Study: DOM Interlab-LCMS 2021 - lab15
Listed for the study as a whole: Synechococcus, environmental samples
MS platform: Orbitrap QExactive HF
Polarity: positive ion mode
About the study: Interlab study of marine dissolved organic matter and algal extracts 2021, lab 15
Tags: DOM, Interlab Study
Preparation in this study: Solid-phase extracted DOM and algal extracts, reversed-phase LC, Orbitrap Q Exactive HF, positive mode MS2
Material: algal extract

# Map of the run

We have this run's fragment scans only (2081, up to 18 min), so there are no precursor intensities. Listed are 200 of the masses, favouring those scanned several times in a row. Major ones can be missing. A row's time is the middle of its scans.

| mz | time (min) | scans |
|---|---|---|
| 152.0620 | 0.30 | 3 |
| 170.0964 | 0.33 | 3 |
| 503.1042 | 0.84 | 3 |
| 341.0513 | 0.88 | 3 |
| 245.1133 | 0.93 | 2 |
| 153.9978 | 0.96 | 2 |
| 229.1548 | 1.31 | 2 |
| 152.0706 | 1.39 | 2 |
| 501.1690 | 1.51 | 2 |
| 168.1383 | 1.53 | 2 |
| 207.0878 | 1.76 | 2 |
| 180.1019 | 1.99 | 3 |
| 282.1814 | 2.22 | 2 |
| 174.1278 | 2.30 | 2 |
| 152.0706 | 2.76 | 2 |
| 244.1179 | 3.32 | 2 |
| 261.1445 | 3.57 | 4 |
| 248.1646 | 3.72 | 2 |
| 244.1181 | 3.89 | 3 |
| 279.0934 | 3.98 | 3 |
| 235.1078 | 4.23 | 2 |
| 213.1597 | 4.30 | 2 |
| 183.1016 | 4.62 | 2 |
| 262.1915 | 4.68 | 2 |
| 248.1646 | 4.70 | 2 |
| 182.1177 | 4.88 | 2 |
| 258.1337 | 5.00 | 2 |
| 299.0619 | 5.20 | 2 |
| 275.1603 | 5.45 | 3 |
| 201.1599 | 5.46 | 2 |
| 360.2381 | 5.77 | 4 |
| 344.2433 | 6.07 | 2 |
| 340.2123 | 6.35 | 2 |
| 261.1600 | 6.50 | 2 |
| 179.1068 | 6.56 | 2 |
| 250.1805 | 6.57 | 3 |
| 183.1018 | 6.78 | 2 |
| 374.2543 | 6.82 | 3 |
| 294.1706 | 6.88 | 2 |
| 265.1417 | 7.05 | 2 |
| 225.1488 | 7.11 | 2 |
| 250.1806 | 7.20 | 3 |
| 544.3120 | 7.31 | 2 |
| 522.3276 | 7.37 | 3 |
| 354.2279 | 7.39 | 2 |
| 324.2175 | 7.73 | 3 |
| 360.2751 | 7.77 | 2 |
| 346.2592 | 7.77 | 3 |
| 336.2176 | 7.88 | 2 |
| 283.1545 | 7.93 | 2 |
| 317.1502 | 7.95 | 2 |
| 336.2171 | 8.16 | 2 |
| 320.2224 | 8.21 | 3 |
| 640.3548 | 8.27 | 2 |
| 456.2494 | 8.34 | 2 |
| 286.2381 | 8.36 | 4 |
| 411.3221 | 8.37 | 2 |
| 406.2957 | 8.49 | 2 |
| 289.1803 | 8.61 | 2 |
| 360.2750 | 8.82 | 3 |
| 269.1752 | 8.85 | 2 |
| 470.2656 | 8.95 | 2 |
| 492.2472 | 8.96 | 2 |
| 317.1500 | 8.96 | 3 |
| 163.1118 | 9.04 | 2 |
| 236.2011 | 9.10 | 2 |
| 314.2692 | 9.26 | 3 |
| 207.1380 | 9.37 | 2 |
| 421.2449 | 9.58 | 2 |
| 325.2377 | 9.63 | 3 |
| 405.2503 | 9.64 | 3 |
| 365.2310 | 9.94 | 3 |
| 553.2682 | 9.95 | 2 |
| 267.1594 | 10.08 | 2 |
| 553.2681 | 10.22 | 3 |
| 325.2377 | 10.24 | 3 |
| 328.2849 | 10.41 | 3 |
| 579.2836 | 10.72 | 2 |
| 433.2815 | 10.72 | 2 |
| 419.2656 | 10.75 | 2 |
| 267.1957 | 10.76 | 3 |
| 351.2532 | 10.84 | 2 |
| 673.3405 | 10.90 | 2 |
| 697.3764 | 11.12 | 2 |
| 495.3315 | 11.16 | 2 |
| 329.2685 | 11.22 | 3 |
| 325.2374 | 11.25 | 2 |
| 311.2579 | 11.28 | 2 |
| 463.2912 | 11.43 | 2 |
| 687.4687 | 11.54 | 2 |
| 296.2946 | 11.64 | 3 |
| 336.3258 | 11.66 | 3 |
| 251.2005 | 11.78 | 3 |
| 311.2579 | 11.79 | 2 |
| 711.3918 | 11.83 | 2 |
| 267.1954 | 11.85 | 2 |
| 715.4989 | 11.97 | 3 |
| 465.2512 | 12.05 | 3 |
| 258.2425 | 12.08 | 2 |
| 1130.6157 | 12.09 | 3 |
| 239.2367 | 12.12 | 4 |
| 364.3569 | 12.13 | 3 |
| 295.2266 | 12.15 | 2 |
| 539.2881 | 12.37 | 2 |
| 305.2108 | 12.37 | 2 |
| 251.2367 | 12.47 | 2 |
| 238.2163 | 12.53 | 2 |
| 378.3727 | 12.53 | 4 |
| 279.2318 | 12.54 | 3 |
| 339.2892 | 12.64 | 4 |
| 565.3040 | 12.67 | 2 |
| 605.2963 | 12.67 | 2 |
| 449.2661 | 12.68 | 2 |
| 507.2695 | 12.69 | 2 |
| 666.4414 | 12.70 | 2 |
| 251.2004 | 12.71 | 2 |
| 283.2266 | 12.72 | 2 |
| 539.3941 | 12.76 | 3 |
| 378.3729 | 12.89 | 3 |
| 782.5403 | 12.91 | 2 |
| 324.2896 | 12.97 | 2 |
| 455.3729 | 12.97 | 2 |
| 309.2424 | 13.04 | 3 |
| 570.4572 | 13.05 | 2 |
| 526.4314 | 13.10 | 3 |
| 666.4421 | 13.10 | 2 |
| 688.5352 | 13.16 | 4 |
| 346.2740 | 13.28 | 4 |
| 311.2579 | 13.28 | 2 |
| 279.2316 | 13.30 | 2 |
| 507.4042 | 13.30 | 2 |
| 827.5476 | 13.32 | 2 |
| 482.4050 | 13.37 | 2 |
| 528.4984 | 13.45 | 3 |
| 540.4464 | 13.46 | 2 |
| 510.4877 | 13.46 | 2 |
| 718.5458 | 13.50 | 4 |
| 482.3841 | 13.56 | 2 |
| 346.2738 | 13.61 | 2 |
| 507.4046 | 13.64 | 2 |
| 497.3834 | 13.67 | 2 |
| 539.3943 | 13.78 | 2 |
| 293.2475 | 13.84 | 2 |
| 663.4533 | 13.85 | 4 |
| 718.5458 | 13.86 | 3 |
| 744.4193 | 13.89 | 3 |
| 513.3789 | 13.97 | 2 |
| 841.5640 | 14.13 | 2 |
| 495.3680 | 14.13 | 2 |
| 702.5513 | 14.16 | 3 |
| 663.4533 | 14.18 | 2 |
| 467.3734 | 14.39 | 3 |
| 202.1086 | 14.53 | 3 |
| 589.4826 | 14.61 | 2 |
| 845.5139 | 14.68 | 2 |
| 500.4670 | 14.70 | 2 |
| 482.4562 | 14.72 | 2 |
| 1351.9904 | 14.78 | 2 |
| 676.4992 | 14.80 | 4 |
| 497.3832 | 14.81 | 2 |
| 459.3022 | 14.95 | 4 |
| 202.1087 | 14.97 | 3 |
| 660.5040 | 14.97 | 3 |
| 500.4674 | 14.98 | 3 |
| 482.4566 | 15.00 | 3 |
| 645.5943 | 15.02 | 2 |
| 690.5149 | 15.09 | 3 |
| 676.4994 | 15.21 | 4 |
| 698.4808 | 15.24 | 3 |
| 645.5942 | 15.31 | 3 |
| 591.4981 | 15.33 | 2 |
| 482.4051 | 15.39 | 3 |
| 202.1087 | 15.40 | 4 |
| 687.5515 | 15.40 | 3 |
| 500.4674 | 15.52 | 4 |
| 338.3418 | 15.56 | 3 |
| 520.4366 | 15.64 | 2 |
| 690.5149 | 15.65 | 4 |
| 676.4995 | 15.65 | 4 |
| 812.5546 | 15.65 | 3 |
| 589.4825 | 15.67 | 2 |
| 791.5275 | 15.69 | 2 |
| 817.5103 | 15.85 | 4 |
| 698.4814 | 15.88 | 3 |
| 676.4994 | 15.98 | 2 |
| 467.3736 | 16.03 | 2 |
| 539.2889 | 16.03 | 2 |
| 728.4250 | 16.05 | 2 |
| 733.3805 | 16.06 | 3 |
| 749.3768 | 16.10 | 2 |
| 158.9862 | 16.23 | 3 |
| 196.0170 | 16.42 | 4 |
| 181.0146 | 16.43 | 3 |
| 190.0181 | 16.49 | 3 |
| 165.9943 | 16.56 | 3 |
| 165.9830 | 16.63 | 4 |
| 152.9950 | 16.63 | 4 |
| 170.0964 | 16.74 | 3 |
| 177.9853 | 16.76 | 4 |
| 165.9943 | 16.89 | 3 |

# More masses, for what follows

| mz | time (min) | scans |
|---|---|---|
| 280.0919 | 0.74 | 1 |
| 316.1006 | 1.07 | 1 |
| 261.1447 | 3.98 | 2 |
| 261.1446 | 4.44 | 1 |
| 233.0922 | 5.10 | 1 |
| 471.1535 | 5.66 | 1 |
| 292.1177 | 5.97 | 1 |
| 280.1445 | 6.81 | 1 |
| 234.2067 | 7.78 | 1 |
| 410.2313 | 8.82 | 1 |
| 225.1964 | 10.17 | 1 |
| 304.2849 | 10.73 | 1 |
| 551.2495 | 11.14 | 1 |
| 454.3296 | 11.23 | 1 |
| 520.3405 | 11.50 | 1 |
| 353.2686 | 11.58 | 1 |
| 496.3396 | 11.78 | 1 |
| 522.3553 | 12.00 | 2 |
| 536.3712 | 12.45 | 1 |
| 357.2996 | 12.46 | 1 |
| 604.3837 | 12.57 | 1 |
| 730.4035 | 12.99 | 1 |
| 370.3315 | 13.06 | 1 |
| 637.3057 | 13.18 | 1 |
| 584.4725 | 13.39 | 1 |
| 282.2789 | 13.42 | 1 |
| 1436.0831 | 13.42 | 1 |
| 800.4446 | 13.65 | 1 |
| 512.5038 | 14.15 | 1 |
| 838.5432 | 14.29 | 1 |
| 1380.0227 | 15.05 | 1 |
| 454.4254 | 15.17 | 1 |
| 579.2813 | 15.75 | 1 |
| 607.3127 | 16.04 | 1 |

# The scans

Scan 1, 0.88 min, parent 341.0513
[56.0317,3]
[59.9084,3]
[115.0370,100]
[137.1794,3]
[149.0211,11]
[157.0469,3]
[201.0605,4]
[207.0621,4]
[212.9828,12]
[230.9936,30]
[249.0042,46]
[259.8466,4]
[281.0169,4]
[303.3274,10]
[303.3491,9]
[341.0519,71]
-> [M+Na]+ of C9H18O10S; a weak lead is O=S(=O)(O)CC1OC(OCC(O)CO)C(O)C(O)C1O or something close to it.
Fragment ions: 115.0370 C3H8NaO3+; 201.0605 C5H13O8+; 249.0042 C6H10NaO7S+ loss of C3H8O3; 341.0519 C9H18NaO10S+ precursor

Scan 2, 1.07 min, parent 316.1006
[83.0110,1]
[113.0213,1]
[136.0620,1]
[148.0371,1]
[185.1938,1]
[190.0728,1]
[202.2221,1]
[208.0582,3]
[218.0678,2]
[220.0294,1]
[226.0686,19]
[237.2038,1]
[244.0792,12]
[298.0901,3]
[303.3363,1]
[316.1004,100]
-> [M+Na]+ of C11H19NO8. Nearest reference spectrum N-Acetylmuramic Acid, CC(=O)NC1C(O)OC(CO)C(O)C1OC(C)C(=O)O; the fit is partial, so an isomer is as likely.
Fragment ions: 83.0110 C2H4NaO2+; 113.0213 C3H6NaO3+; 148.0371 C6H7NNaO2+; 208.0582 C8H11NNaO4+; 226.0686 C8H13NNaO5+ loss of C3H6O3; 244.0792 C8H15NNaO6+ loss of C3H4O2; 298.0901 C11H17NNaO7+ loss of H2O; 316.1004 C11H19NNaO8+ precursor

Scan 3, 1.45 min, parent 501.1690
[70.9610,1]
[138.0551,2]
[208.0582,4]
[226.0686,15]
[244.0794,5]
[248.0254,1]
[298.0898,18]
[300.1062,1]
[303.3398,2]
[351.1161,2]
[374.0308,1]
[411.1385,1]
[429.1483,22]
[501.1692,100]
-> [M+Na]+ of C19H30N2O12, probably (NAG)(anNAM)-None, CC(=O)NC1C(OC2C3COC(O3)C(NC(C)=O)C2OC(C)C(=O)O)OC(CO)C(O)C1O.
Possible structures for C19H30N2O12 [M+Na]+ (probability): (NAG)(anNAM)-None, CC(=O)NC1C(OC2C3COC(O3)C(NC(C)=O)C2OC(C)C(=O)O)OC(CO)C(O)C1O 77%; other 23%
Fragment ions: 138.0551 C7H8NO2+; 208.0582 C8H11NNaO4+; 226.0686 C8H13NNaO5+; 244.0794 C8H15NNaO6+; 248.0254 C4H10NO11+; 298.0898 C11H17NNaO7+; 300.1062 C11H19NNaO7+; 351.1161 C14H20N2NaO7+; 411.1385 C16H24N2NaO9+ loss of C3H6O3; 429.1483 C16H26N2NaO10+ loss of C3H4O2; 501.1692 C19H30N2NaO12+ precursor

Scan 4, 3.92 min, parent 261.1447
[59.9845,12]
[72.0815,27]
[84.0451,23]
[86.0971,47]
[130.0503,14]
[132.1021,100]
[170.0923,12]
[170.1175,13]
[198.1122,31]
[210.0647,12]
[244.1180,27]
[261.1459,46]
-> [M+H]+ of C11H20N2O5; a weak lead is gamma-Glutamylleucine, CC(C)CC(NC(=O)CCC(N)C(=O)O)C(=O)O or something close to it.
Fragment ions: 72.0815 C4H10N+; 84.0451 C4H6NO+; 86.0971 C5H12N+; 130.0503 C5H8NO3+; 132.1021 C6H14NO2+; 170.1175 C9H16NO2+ loss of C2H5NO3; 198.1122 C10H16NO3+ loss of CH5NO2; 244.1180 C11H18NO5+ loss of NH3; 261.1459 C11H21N2O5+ precursor

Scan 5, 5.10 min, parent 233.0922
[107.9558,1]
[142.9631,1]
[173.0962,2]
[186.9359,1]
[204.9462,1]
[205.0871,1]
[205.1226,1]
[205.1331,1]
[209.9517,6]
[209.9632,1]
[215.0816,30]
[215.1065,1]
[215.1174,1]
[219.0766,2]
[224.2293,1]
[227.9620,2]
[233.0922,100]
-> [M+H]+ of C12H12N2O3; best candidate, uncertain: nalidixic acid, CCn1cc(C(=O)O)c(=O)c2ccc(C)nc21.
Possible structures for C12H12N2O3 [M+H]+ (probability): nalidixic acid, CCn1cc(C(=O)O)c(=O)c2ccc(C)nc21 69%; other 31%
Fragment ions: 215.0816 C12H11N2O2+ loss of H2O; 219.0766 C11H11N2O3+ loss of CH2; 233.0922 C12H13N2O3+ precursor

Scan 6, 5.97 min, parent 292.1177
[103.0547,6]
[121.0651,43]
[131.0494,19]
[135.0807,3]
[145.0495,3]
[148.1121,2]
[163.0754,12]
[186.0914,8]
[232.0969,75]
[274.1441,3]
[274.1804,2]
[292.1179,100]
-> [M+H-H2O]+ of C15H19NO6; best candidate, uncertain: CC(=O)OC(C)C(NC(Cc1ccccc1)C(=O)O)C(=O)O.
Possible structures (probability): CC(=O)OC(C)C(NC(Cc1ccccc1)C(=O)O)C(=O)O as [M+H-H2O]+ 58%; COc1cc(C=CCNC(CCC(=O)O)C(=O)O)ccc1O as [M+H-H2O]+ 4%; COC(=O)C(Cc1ccccc1)N1CC(C(=O)O)CC1=O as [M+H]+ 4%; other 34%
Fragment ions: 103.0547 C8H7+; 121.0651 C8H9O+; 131.0494 C9H7O+; 135.0807 C9H11O+; 145.0495 C6H9O4+; 163.0754 C10H11O2+; 186.0914 C12H12NO+; 232.0969 C13H14NO3+ loss of C2H4O2; 292.1179 C15H18NO5+ precursor

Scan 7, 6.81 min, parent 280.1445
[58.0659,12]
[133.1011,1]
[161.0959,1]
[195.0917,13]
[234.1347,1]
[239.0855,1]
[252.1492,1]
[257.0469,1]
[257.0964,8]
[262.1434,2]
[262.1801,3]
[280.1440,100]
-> [M+H]+ of C17H17N3O; best candidate, uncertain: CN1CCN2c3ncccc3Cc3ccccc3C2C1=O.
Possible structures for C17H17N3O [M+H]+ (probability): CN1CCN2c3ncccc3Cc3ccccc3C2C1=O 52%; other 48%
Fragment ions: 58.0659 C3H8N+; 133.1011 C10H13+; 161.0959 C11H13O+; 195.0917 C13H11N2+ loss of C4H7NO; 252.1492 C16H18N3+ loss of CO; 280.1440 C17H18N3O+ precursor

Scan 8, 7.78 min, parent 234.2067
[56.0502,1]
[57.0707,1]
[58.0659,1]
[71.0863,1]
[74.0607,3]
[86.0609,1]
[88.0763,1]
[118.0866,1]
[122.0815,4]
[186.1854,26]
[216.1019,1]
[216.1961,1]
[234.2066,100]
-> [M+H]+ of C12H27NO3; best candidate, uncertain: N,N-bis(2-hydroxyethyl)octan-1-amine oxide, CCCCCCCC[N+]([O-])(CCO)CCO.
Possible structures for C12H27NO3 [M+H]+ (probability): N,N-bis(2-hydroxyethyl)octan-1-amine oxide, CCCCCCCC[N+]([O-])(CCO)CCO 53%; CCCCC(CC)C[N+]([O-])(CCO)CCO (in silico) 3%; other 44%
Fragment ions: 56.0502 C3H6N+; 58.0659 C3H8N+; 74.0607 C3H8NO+; 88.0763 C4H10NO+; 118.0866 C5H12NO2+; 122.0815 C4H12NO3+; 186.1854 C11H24NO+ loss of CH4O2; 216.1961 C12H26NO2+ loss of H2O; 234.2066 C12H28NO3+ precursor

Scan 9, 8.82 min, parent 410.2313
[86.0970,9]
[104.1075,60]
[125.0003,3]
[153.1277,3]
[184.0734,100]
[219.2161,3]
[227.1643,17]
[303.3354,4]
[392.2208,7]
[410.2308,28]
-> Fragments are those of a lysophosphatidylcholine. Mass fits LPC 10:1, C18H36NO7P, as [M+H]+.
Fragment ions: 86.0970 C5H12N+; 104.1075 C5H14NO+; 184.0734 C5H15NO4P+; 227.1643 C13H23O3+; 392.2208 C18H35NO6P+ loss of H2O; 410.2308 C18H37NO7P+ precursor

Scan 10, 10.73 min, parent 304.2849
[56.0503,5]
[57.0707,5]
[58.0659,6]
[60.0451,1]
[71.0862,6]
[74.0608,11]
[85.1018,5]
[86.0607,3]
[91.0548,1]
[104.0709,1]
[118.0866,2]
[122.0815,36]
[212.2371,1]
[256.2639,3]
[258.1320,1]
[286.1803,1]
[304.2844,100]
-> [M+H]+ of C17H37NO3; a weak lead is N,N-bis(2-hydroxyethyl)tridecan-1-amine oxide, CCCCCCCCCCCCC[N+]([O-])(CCO)CCO or something close to it.
Fragment ions: 56.0503 C3H6N+; 57.0707 C4H9+; 58.0659 C3H8N+; 71.0862 C5H11+; 74.0608 C3H8NO+; 85.1018 C6H13+; 86.0607 C4H8NO+; 118.0866 C5H12NO2+; 122.0815 C4H12NO3+; 256.2639 C16H34NO+ loss of CH4O2; 304.2844 C17H38NO3+ precursor

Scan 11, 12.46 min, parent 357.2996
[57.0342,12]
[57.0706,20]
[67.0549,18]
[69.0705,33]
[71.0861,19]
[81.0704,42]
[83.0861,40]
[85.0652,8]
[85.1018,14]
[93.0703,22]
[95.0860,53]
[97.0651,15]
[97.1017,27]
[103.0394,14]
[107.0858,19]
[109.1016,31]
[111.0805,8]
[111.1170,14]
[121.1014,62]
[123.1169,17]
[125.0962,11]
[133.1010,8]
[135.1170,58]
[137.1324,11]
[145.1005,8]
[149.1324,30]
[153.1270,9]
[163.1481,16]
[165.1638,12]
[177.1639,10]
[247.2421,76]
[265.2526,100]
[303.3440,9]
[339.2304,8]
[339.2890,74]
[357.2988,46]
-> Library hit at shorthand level: MG 18:1 | C21H40O4 | [M+H]+. Double-bond position and branching are not determined.
Fragment ions: 57.0342 C3H5O+; 57.0706 C4H9+; 67.0549 C5H7+; 69.0705 C5H9+; 71.0861 C5H11+; 81.0704 C6H9+; 83.0861 C6H11+; 85.0652 C5H9O+; 85.1018 C6H13+; 93.0703 C7H9+; 95.0860 C7H11+; 97.0651 C6H9O+; 97.1017 C7H13+; 107.0858 C8H11+; 109.1016 C8H13+; 111.0805 C7H11O+; 111.1170 C8H15+; 121.1014 C9H13+; 123.1169 C9H15+; 125.0962 C8H13O+; 135.1170 C10H15+; 137.1324 C10H17+; 149.1324 C11H17+; 153.1270 C10H17O+; 163.1481 C12H19+; 165.1638 C12H21+; 177.1639 C13H21+; 247.2421 C18H31+; 265.2526 C18H33O+ loss of C3H8O3; 339.2890 C21H39O3+ loss of H2O; 357.2988 C21H41O4+ precursor

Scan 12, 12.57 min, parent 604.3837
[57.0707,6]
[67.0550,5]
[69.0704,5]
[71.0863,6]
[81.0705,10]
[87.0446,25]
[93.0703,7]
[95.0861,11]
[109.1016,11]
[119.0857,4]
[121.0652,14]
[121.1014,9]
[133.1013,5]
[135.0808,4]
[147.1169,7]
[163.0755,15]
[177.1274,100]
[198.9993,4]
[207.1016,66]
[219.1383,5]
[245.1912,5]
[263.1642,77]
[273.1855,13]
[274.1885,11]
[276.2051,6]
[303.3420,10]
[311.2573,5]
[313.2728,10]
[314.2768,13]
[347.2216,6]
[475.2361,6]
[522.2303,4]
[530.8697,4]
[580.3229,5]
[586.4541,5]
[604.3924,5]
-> [M+NH4]+ of C34H50O8; best candidate, uncertain: Cc1cc(CCC(=O)OCCOCCOCCOC(=O)CCc2cc(C)c(O)c(C(C)(C)C)c2)cc(C(C)(C)C)c1O.
Possible structures for C34H50O8 [M+NH4]+ (probability): Cc1cc(CCC(=O)OCCOCCOCCOC(=O)CCc2cc(C)c(O)c(C(C)(C)C)c2)cc(C(C)(C)C)c1O 58%; other 42%
Fragment ions: 57.0707 C4H9+; 67.0550 C5H7+; 69.0704 C5H9+; 71.0863 C5H11+; 81.0705 C6H9+; 87.0446 C4H7O2+; 93.0703 C7H9+; 95.0861 C7H11+; 109.1016 C8H13+; 119.0857 C9H11+; 121.0652 C8H9O+; 121.1014 C9H13+; 133.1013 C10H13+; 135.0808 C9H11O+; 147.1169 C11H15+; 163.0755 C10H11O2+; 177.1274 C12H17O+; 207.1016 C12H15O3+; 219.1383 C14H19O2+; 245.1912 C17H25O+; 263.1642 C16H23O3+; 273.1855 C18H25O2+; 347.2216 C21H31O4+; 604.3924 C34H54NO8+ precursor

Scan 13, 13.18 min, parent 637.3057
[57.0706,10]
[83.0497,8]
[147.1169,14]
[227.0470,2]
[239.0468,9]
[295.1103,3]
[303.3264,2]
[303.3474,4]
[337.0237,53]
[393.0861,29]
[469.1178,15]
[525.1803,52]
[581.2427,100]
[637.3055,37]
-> [M+H]+ of C33H50O8P2; best candidate, uncertain: CC(C)(C)c1ccc(OP2(=O)OCC3(CO2)COP(=O)(Oc2ccc(C(C)(C)C)cc2C(C)(C)C)OC3)c(C(C)(C)C)c1. Likely class: Organic phosphoric acids and derivatives.
Possible structures for C33H50O8P2 [M+H]+ (probability): CC(C)(C)c1ccc(OP2(=O)OCC3(CO2)COP(=O)(Oc2ccc(C(C)(C)C)cc2C(C)(C)C)OC3)c(C(C)(C)C)c1 65%; other 35%
Fragment ions: 57.0706 C4H9+; 83.0497 C5H7O+; 147.1169 C11H15+; 239.0468 C11H12O4P+; 337.0237 C11H15O8P2+; 393.0861 C15H23O8P2+; 469.1178 C21H27O8P2+; 525.1803 C25H35O8P2+; 581.2427 C29H43O8P2+ loss of C4H8; 637.3055 C33H51O8P2+ precursor

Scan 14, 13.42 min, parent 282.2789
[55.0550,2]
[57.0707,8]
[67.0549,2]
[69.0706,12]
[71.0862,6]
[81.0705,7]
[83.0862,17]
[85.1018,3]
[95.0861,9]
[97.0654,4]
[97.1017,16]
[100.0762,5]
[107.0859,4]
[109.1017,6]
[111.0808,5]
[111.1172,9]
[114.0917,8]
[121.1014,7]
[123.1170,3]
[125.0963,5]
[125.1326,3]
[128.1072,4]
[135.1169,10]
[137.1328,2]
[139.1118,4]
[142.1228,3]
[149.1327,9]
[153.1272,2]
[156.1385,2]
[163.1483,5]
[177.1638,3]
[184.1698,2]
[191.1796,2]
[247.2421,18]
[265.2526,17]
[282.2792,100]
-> A weak lead: FA 18:1 amide, C18H35NO, [M+H]+.
Fragment ions: 55.0550 C4H7+; 57.0707 C4H9+; 67.0549 C5H7+; 69.0706 C5H9+; 71.0862 C5H11+; 81.0705 C6H9+; 83.0862 C6H11+; 85.1018 C6H13+; 95.0861 C7H11+; 97.0654 C6H9O+; 97.1017 C7H13+; 100.0762 C5H10NO+; 107.0859 C8H11+; 109.1017 C8H13+; 111.0808 C7H11O+; 111.1172 C8H15+; 114.0917 C6H12NO+; 121.1014 C9H13+; 123.1170 C9H15+; 125.0963 C8H13O+; 125.1326 C9H17+; 128.1072 C7H14NO+; 135.1169 C10H15+; 137.1328 C10H17+; 139.1118 C9H15O+; 142.1228 C8H16NO+; 149.1327 C11H17+; 153.1272 C10H17O+; 156.1385 C9H18NO+; 184.1698 C11H22NO+ loss of C7H14; 247.2421 C18H31+ loss of H2O + NH3; 265.2526 C18H33O+ loss of NH3; 282.2792 C18H36NO+ precursor

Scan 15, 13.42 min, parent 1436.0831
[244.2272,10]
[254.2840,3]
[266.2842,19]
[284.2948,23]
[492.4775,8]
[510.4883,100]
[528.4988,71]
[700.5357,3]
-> [2M+H]+ of C39H75NO10; a weak lead is CCCCCCCCCCCCCCCC(O)C(COC1OC(C(=O)O)C(O)C(O)C1O)NC(=O)C(O)CCCCCCCCCCCCC or something close to it. Another ion of the same compound would help confirm this.
Fragment ions: 244.2272 C14H30NO2+; 266.2842 C18H36N+; 284.2948 C18H38NO+; 492.4775 C32H62NO2+; 510.4883 C32H64NO3+

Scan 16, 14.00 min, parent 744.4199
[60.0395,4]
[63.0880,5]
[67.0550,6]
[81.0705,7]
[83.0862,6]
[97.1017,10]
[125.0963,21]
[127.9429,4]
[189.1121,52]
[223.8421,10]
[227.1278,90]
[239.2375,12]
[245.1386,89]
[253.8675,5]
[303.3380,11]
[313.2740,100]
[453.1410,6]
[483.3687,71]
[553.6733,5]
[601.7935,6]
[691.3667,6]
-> A weak lead: SQDG 25:1;O2, C34H62O14S, [M+NH4]+.
Fragment ions: 67.0550 C5H7+; 81.0705 C6H9+; 83.0862 C6H11+; 97.1017 C7H13+; 125.0963 C8H13O+; 189.1121 C9H17O4+; 227.1278 C12H19O4+; 239.2375 C16H31O+; 245.1386 C12H21O5+; 313.2740 C19H37O3+; 483.3687 C28H51O6+

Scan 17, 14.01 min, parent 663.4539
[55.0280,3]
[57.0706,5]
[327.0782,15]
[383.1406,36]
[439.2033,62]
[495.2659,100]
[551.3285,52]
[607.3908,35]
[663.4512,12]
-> Level 2: Tris(2,4-di-tert-butylphenyl)phosphate | C42H63O4P | [M+H]+ | CC(C)(C)c1ccc(OP(=O)(Oc2ccc(C(C)(C)C)cc2C(C)(C)C)Oc2ccc(C(C)(C)C)cc2C(C)(C)C)c(C(C)(C)C)c1.
Fragment ions: 383.1406 C22H24O4P+; 439.2033 C26H32O4P+; 495.2659 C30H40O4P+; 551.3285 C34H48O4P+; 607.3908 C38H56O4P+ loss of C4H8; 663.4512 C42H64O4P+ precursor

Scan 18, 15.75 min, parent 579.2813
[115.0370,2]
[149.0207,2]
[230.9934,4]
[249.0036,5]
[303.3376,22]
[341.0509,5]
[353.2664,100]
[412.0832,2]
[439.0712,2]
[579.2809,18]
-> Probably SQMG 16:0, C25H48O11S, as [M+Na]+.
Fragment ions: 353.2664 C19H38NaO4+; 579.2809 C25H48NaO11S+ precursor

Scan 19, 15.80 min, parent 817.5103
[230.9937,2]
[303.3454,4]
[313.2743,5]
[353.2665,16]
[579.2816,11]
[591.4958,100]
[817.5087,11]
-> A weak lead: SQDG 32:0, C41H78O12S, [M+Na]+.
Fragment ions: 313.2743 C19H37O3+; 353.2665 C19H38NaO4+; 579.2816 C25H48NaO11S+; 817.5087 C41H78NaO12S+ precursor

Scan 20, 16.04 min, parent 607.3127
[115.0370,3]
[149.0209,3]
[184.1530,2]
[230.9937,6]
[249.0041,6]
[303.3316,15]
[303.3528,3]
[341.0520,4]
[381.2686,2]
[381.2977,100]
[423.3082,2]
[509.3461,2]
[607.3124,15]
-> Probably SQMG 18:0, C27H52O11S, as [M+Na]+.
Fragment ions: 341.0520 C9H18NaO10S+; 381.2977 C21H42NaO4+; 607.3124 C27H52NaO11S+ precursor

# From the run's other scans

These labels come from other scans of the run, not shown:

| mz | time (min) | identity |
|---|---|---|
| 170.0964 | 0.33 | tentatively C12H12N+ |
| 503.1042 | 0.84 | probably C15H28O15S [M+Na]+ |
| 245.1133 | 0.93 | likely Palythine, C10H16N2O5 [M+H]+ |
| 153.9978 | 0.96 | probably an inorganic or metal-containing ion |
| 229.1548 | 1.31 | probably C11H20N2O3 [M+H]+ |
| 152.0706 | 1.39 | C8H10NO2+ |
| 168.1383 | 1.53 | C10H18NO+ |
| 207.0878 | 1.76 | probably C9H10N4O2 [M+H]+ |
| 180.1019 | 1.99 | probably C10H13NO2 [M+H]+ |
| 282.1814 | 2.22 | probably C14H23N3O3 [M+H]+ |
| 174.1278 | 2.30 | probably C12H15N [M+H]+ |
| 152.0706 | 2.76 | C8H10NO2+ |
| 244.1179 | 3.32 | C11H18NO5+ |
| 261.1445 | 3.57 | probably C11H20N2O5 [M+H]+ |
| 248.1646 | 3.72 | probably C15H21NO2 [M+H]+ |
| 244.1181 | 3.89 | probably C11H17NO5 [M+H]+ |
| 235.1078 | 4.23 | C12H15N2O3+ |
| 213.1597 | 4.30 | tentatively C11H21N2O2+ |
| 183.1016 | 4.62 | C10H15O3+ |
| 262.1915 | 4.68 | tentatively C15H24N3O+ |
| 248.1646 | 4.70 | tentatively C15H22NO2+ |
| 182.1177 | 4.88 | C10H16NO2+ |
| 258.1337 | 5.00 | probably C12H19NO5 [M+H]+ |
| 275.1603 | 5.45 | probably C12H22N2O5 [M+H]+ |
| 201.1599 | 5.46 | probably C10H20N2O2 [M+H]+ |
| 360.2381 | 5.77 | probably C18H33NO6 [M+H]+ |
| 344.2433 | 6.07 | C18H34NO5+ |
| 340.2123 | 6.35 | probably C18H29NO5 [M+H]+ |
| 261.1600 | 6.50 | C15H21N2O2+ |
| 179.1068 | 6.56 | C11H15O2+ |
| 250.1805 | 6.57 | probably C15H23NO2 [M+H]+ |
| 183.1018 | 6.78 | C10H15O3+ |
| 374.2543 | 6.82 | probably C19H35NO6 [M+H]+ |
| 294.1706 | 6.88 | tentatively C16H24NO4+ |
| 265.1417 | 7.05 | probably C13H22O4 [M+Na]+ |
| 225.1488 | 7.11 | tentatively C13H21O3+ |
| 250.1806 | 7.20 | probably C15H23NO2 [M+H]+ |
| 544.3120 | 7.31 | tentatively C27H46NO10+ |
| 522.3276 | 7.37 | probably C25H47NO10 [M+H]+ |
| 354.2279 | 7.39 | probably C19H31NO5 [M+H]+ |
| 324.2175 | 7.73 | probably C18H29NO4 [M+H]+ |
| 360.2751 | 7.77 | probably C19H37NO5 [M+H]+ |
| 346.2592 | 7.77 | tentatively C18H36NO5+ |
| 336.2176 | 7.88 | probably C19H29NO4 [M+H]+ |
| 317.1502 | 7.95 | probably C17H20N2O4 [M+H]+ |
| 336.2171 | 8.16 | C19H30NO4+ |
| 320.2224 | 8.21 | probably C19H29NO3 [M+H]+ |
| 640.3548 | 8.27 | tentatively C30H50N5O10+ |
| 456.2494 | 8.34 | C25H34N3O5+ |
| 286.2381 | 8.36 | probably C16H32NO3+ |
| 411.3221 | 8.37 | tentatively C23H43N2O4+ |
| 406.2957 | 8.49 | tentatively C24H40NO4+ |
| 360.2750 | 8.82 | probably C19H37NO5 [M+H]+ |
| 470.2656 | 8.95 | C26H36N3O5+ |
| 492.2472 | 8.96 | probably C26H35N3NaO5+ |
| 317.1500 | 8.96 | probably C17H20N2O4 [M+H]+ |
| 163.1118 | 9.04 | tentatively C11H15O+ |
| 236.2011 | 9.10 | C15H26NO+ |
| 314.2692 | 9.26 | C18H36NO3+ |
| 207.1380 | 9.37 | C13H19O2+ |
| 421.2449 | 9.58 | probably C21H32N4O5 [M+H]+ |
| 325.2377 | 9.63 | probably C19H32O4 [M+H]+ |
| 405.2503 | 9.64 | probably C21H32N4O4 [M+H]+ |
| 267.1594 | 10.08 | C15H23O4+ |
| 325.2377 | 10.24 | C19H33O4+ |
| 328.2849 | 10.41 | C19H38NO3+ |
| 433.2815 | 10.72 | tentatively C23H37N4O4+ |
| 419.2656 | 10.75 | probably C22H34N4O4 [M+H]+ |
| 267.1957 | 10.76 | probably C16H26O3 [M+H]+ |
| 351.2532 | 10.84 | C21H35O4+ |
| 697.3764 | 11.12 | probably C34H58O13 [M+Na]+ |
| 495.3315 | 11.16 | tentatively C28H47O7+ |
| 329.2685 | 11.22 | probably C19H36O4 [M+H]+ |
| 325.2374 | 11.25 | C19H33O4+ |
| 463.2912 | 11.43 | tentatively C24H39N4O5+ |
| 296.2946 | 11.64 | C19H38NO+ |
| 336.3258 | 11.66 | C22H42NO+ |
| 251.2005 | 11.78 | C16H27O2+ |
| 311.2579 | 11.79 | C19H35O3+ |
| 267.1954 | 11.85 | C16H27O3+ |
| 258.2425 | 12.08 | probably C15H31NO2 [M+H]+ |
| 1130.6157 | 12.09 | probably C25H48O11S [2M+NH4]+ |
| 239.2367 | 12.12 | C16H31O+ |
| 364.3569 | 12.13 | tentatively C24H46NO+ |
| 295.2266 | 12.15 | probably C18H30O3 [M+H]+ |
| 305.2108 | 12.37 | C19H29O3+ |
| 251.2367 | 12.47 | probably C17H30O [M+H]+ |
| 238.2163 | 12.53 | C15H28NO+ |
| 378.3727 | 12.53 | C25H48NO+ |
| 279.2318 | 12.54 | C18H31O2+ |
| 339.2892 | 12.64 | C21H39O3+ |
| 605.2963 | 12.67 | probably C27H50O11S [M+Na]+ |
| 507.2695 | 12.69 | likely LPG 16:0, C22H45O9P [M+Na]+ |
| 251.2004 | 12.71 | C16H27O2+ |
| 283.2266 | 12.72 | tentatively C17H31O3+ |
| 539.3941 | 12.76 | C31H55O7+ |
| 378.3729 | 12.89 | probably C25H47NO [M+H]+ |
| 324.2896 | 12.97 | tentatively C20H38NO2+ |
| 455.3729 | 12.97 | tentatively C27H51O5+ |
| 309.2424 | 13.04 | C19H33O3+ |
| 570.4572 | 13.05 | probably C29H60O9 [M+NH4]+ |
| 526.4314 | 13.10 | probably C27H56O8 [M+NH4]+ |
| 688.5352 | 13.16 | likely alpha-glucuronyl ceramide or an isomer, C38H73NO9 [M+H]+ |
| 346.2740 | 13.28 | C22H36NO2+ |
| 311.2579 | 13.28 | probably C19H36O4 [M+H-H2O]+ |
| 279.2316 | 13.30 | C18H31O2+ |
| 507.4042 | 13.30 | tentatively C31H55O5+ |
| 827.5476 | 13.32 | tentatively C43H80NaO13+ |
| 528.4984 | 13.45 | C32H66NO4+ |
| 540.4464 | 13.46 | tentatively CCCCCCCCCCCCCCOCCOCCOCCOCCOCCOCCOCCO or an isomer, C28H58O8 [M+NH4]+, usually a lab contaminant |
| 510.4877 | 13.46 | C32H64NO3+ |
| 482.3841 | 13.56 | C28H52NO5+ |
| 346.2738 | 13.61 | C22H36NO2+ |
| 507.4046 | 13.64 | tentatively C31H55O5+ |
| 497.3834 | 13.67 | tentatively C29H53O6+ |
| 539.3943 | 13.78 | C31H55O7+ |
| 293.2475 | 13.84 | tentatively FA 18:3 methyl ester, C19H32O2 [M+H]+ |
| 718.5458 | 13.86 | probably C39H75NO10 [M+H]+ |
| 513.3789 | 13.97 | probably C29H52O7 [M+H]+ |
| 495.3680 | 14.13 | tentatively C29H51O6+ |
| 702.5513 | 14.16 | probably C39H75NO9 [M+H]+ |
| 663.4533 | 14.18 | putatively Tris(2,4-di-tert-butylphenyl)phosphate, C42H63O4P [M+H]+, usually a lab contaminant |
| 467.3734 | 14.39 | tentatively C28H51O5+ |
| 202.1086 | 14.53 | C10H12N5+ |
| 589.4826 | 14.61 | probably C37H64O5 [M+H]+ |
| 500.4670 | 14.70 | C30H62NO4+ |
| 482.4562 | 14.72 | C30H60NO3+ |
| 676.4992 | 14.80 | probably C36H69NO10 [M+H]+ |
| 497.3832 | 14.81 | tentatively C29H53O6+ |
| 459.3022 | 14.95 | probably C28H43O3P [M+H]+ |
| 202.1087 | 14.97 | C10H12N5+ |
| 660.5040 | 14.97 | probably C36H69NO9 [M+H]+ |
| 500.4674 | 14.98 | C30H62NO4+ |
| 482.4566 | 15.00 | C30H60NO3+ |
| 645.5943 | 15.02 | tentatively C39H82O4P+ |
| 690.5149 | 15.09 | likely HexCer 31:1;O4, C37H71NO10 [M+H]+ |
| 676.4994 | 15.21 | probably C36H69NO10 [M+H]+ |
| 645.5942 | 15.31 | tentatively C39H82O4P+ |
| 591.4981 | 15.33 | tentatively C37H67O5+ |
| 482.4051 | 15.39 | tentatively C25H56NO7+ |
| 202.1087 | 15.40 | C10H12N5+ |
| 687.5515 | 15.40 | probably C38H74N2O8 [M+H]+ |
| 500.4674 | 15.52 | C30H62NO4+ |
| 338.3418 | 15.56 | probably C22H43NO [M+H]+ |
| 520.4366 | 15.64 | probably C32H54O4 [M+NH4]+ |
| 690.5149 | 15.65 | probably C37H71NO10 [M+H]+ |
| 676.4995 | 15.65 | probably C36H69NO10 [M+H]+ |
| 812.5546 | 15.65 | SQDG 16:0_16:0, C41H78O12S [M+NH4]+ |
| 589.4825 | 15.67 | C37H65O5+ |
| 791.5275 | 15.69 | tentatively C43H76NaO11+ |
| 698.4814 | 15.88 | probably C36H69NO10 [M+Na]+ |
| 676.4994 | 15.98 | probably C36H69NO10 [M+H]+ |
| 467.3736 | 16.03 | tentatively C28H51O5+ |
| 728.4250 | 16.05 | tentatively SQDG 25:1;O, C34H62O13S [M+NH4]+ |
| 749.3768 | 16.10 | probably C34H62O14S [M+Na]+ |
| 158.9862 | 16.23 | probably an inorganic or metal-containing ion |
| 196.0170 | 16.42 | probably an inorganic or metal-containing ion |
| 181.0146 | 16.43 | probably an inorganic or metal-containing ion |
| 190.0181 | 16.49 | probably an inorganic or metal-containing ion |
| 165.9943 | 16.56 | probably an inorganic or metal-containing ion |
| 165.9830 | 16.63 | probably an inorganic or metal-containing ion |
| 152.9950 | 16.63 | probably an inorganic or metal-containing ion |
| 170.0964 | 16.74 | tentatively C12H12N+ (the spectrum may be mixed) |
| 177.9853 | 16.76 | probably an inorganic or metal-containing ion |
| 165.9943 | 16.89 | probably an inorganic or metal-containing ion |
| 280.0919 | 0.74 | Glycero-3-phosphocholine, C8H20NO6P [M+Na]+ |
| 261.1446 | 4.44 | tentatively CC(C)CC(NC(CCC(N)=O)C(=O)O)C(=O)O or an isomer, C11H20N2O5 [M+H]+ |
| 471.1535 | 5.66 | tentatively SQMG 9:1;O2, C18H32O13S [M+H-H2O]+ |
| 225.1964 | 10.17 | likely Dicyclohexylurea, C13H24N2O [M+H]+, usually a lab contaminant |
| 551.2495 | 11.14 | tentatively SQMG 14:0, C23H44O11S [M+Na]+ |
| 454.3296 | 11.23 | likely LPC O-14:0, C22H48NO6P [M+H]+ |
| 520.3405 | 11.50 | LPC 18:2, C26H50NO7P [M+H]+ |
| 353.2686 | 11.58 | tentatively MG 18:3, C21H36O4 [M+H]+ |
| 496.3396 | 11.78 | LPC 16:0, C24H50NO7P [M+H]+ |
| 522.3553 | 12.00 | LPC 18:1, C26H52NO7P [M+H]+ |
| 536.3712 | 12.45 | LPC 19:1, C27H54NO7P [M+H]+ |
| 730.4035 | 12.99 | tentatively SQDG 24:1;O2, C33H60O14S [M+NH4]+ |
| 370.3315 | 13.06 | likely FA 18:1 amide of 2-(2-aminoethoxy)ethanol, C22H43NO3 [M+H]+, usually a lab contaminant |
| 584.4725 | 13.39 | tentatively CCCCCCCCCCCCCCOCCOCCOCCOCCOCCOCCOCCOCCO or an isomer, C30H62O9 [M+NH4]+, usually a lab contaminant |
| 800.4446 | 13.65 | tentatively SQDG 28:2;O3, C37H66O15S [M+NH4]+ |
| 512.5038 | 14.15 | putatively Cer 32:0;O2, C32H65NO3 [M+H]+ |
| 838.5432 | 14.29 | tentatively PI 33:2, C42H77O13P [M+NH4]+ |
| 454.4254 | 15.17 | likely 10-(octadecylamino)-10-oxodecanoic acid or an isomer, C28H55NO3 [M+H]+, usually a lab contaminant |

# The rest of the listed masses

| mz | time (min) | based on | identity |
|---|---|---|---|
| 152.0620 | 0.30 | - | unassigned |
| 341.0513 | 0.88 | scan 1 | tentatively O=S(=O)(O)CC1OC(OCC(O)CO)C(O)C(O)C1O or an isomer, C9H18O10S [M+Na]+ |
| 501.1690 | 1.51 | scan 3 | likely (NAG)(anNAM)-None, C19H30N2O12 [M+Na]+ |
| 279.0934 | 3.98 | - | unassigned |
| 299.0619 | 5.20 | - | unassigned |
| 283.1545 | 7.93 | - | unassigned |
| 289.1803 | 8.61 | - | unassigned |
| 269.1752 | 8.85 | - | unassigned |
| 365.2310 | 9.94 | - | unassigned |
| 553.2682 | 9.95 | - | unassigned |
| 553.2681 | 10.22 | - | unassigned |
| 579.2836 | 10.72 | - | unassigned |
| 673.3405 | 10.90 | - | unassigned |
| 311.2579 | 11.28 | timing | probably [M+H-H2O]+ of the molecule that gives 329.2685 (C19H36O4) |
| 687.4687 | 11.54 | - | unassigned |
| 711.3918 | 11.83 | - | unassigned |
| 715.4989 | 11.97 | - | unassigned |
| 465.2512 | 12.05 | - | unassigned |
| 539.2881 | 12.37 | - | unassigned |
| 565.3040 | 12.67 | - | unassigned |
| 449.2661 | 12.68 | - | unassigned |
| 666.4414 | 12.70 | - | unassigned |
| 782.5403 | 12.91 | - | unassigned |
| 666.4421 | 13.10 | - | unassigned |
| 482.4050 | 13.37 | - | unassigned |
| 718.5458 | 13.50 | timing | probably [M+H]+ of the molecule that gives 1436.0831 (C39H75NO10) |
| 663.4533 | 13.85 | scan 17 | putatively Tris(2,4-di-tert-butylphenyl)phosphate, C42H63O4P [M+H]+, usually a lab contaminant |
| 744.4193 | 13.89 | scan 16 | tentatively SQDG 25:1;O2, C34H62O14S [M+NH4]+ |
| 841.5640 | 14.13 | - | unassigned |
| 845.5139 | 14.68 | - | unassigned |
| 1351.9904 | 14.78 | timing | probably [2M+H]+ of the molecule that gives 676.4992 (C36H69NO10) |
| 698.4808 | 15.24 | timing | probably [M+Na]+ of the molecule that gives 676.4994 (C36H69NO10) |
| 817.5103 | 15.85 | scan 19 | tentatively SQDG 32:0, C41H78O12S [M+Na]+ |
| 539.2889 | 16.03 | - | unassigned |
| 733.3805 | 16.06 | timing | probably [M+Na]+ of the molecule that gives 728.4250 (tentatively SQDG 25:1;O) |
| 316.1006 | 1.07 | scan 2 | tentatively N-Acetylmuramic Acid or an isomer, C11H19NO8 [M+Na]+ |
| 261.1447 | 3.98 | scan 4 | tentatively gamma-Glutamylleucine or an isomer, C11H20N2O5 [M+H]+ |
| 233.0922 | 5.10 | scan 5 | tentatively nalidixic acid, C12H12N2O3 [M+H]+ |
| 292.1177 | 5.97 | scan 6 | tentatively CC(=O)OC(C)C(NC(Cc1ccccc1)C(=O)O)C(=O)O, C15H19NO6 [M+H-H2O]+ |
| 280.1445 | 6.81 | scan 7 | tentatively CN1CCN2c3ncccc3Cc3ccccc3C2C1=O, C17H17N3O [M+H]+ |
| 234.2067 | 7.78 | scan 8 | tentatively N,N-bis(2-hydroxyethyl)octan-1-amine oxide, C12H27NO3 [M+H]+, usually a lab contaminant |
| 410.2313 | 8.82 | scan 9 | LPC 10:1, C18H36NO7P [M+H]+ |
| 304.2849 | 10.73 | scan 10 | tentatively N,N-bis(2-hydroxyethyl)tridecan-1-amine oxide or an isomer, C17H37NO3 [M+H]+, usually a lab contaminant |
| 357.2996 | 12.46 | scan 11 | putatively MG 18:1, C21H40O4 [M+H]+ |
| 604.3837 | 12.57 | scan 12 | tentatively Cc1cc(CCC(=O)OCCOCCOCCOC(=O)CCc2cc(C)c(O)c(C(C)(C)C)c2)cc(C(C)(C)C)c1O, C34H50O8 [M+NH4]+, usually a lab contaminant |
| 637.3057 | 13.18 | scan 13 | tentatively CC(C)(C)c1ccc(OP2(=O)OCC3(CO2)COP(=O)(Oc2ccc(C(C)(C)C)cc2C(C)(C)C)OC3)c(C(C)(C)C)c1, C33H50O8P2 [M+H]+, usually a lab contaminant |
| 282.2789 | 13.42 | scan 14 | tentatively FA 18:1 amide, C18H35NO [M+H]+, usually a lab contaminant |
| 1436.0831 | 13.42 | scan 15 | tentatively CCCCCCCCCCCCCCCC(O)C(COC1OC(C(=O)O)C(O)C(O)C1O)NC(=O)C(O)CCCCCCCCCCCCC or an isomer, C39H75NO10 [2M+H]+ |
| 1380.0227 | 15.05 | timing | probably [2M+H]+ of the molecule that gives 690.5149 (likely HexCer 31:1;O4) |
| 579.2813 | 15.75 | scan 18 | likely SQMG 16:0, C25H48O11S [M+Na]+ |
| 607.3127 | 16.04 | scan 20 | likely SQMG 18:0, C27H52O11S [M+Na]+ |

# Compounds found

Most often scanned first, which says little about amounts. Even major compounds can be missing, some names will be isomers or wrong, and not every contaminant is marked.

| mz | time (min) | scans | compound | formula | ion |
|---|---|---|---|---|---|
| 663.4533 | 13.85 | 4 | putatively Tris(2,4-di-tert-butylphenyl)phosphate, usually a lab contaminant | C42H63O4P | [M+H]+ |
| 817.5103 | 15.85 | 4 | tentatively SQDG 32:0 | C41H78O12S | [M+Na]+ |
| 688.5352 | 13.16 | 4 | likely alpha-glucuronyl ceramide or an isomer | C38H73NO9 | [M+H]+ |
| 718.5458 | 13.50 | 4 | tentatively CCCCCCCCCCCCCCCC(O)C(COC1OC(C(=O)O)C(O)C(O)C1O)NC(=O)C(O)CCCCCCCCCCCCC or an isomer | C39H75NO10 | probably [M+H]+ |
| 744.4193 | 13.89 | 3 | tentatively SQDG 25:1;O2 | C34H62O14S | [M+NH4]+ |
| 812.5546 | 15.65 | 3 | SQDG 16:0_16:0 | C41H78O12S | [M+NH4]+ |
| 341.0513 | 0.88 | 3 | tentatively O=S(=O)(O)CC1OC(OCC(O)CO)C(O)C(O)C1O or an isomer | C9H18O10S | [M+Na]+ |
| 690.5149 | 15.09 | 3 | likely HexCer 31:1;O4 | C37H71NO10 | [M+H]+ |
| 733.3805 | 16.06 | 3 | tentatively SQDG 25:1;O | C34H62O13S | probably [M+Na]+ |
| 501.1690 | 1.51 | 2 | likely (NAG)(anNAM)-None | C19H30N2O12 | [M+Na]+ |
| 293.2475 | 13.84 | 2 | tentatively FA 18:3 methyl ester | C19H32O2 | [M+H]+ |
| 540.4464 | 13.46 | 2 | tentatively CCCCCCCCCCCCCCOCCOCCOCCOCCOCCOCCOCCO or an isomer, usually a lab contaminant | C28H58O8 | [M+NH4]+ |
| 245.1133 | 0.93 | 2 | likely Palythine | C10H16N2O5 | [M+H]+ |
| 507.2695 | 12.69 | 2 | likely LPG 16:0 | C22H45O9P | [M+Na]+ |
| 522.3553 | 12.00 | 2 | LPC 18:1 | C26H52NO7P | [M+H]+ |
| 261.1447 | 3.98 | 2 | tentatively gamma-Glutamylleucine or an isomer | C11H20N2O5 | [M+H]+ |
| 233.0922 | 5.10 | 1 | tentatively nalidixic acid | C12H12N2O3 | [M+H]+ |
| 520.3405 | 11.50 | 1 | LPC 18:2 | C26H50NO7P | [M+H]+ |
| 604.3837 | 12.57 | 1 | tentatively Cc1cc(CCC(=O)OCCOCCOCCOC(=O)CCc2cc(C)c(O)c(C(C)(C)C)c2)cc(C(C)(C)C)c1O, usually a lab contaminant | C34H50O8 | [M+NH4]+ |
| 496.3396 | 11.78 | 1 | LPC 16:0 | C24H50NO7P | [M+H]+ |
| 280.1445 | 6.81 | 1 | tentatively CN1CCN2c3ncccc3Cc3ccccc3C2C1=O | C17H17N3O | [M+H]+ |
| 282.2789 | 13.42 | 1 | tentatively FA 18:1 amide, usually a lab contaminant | C18H35NO | [M+H]+ |
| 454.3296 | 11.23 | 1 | likely LPC O-14:0 | C22H48NO6P | [M+H]+ |
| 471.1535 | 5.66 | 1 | tentatively SQMG 9:1;O2 | C18H32O13S | [M+H-H2O]+ |
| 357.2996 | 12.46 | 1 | putatively MG 18:1 | C21H40O4 | [M+H]+ |
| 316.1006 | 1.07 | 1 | tentatively N-Acetylmuramic Acid or an isomer | C11H19NO8 | [M+Na]+ |
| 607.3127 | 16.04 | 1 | likely SQMG 18:0 | C27H52O11S | [M+Na]+ |
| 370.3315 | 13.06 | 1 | likely FA 18:1 amide of 2-(2-aminoethoxy)ethanol, usually a lab contaminant | C22H43NO3 | [M+H]+ |
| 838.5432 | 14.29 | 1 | tentatively PI 33:2 | C42H77O13P | [M+NH4]+ |
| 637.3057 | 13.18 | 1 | tentatively CC(C)(C)c1ccc(OP2(=O)OCC3(CO2)COP(=O)(Oc2ccc(C(C)(C)C)cc2C(C)(C)C)OC3)c(C(C)(C)C)c1, usually a lab contaminant | C33H50O8P2 | [M+H]+ |
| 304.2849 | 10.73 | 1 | tentatively N,N-bis(2-hydroxyethyl)tridecan-1-amine oxide or an isomer, usually a lab contaminant | C17H37NO3 | [M+H]+ |
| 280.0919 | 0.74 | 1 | Glycero-3-phosphocholine | C8H20NO6P | [M+Na]+ |
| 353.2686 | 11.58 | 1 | tentatively MG 18:3 | C21H36O4 | [M+H]+ |
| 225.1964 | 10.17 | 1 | likely Dicyclohexylurea, usually a lab contaminant | C13H24N2O | [M+H]+ |
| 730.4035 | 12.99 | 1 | tentatively SQDG 24:1;O2 | C33H60O14S | [M+NH4]+ |
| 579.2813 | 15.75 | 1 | likely SQMG 16:0 | C25H48O11S | [M+Na]+ |
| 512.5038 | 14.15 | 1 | putatively Cer 32:0;O2 | C32H65NO3 | [M+H]+ |
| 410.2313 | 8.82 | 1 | LPC 10:1 | C18H36NO7P | [M+H]+ |
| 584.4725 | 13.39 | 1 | tentatively CCCCCCCCCCCCCCOCCOCCOCCOCCOCCOCCOCCOCCO or an isomer, usually a lab contaminant | C30H62O9 | [M+NH4]+ |
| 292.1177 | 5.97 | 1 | tentatively CC(=O)OC(C)C(NC(Cc1ccccc1)C(=O)O)C(=O)O | C15H19NO6 | [M+H-H2O]+ |
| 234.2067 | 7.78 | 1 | tentatively N,N-bis(2-hydroxyethyl)octan-1-amine oxide, usually a lab contaminant | C12H27NO3 | [M+H]+ |
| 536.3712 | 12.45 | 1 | LPC 19:1 | C27H54NO7P | [M+H]+ |
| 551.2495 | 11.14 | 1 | tentatively SQMG 14:0 | C23H44O11S | [M+Na]+ |
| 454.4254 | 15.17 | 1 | likely 10-(octadecylamino)-10-oxodecanoic acid or an isomer, usually a lab contaminant | C28H55NO3 | [M+H]+ |
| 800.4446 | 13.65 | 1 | tentatively SQDG 28:2;O3 | C37H66O15S | [M+NH4]+ |
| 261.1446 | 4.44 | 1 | tentatively CC(C)CC(NC(CCC(N)=O)C(=O)O)C(=O)O or an isomer | C11H20N2O5 | [M+H]+ |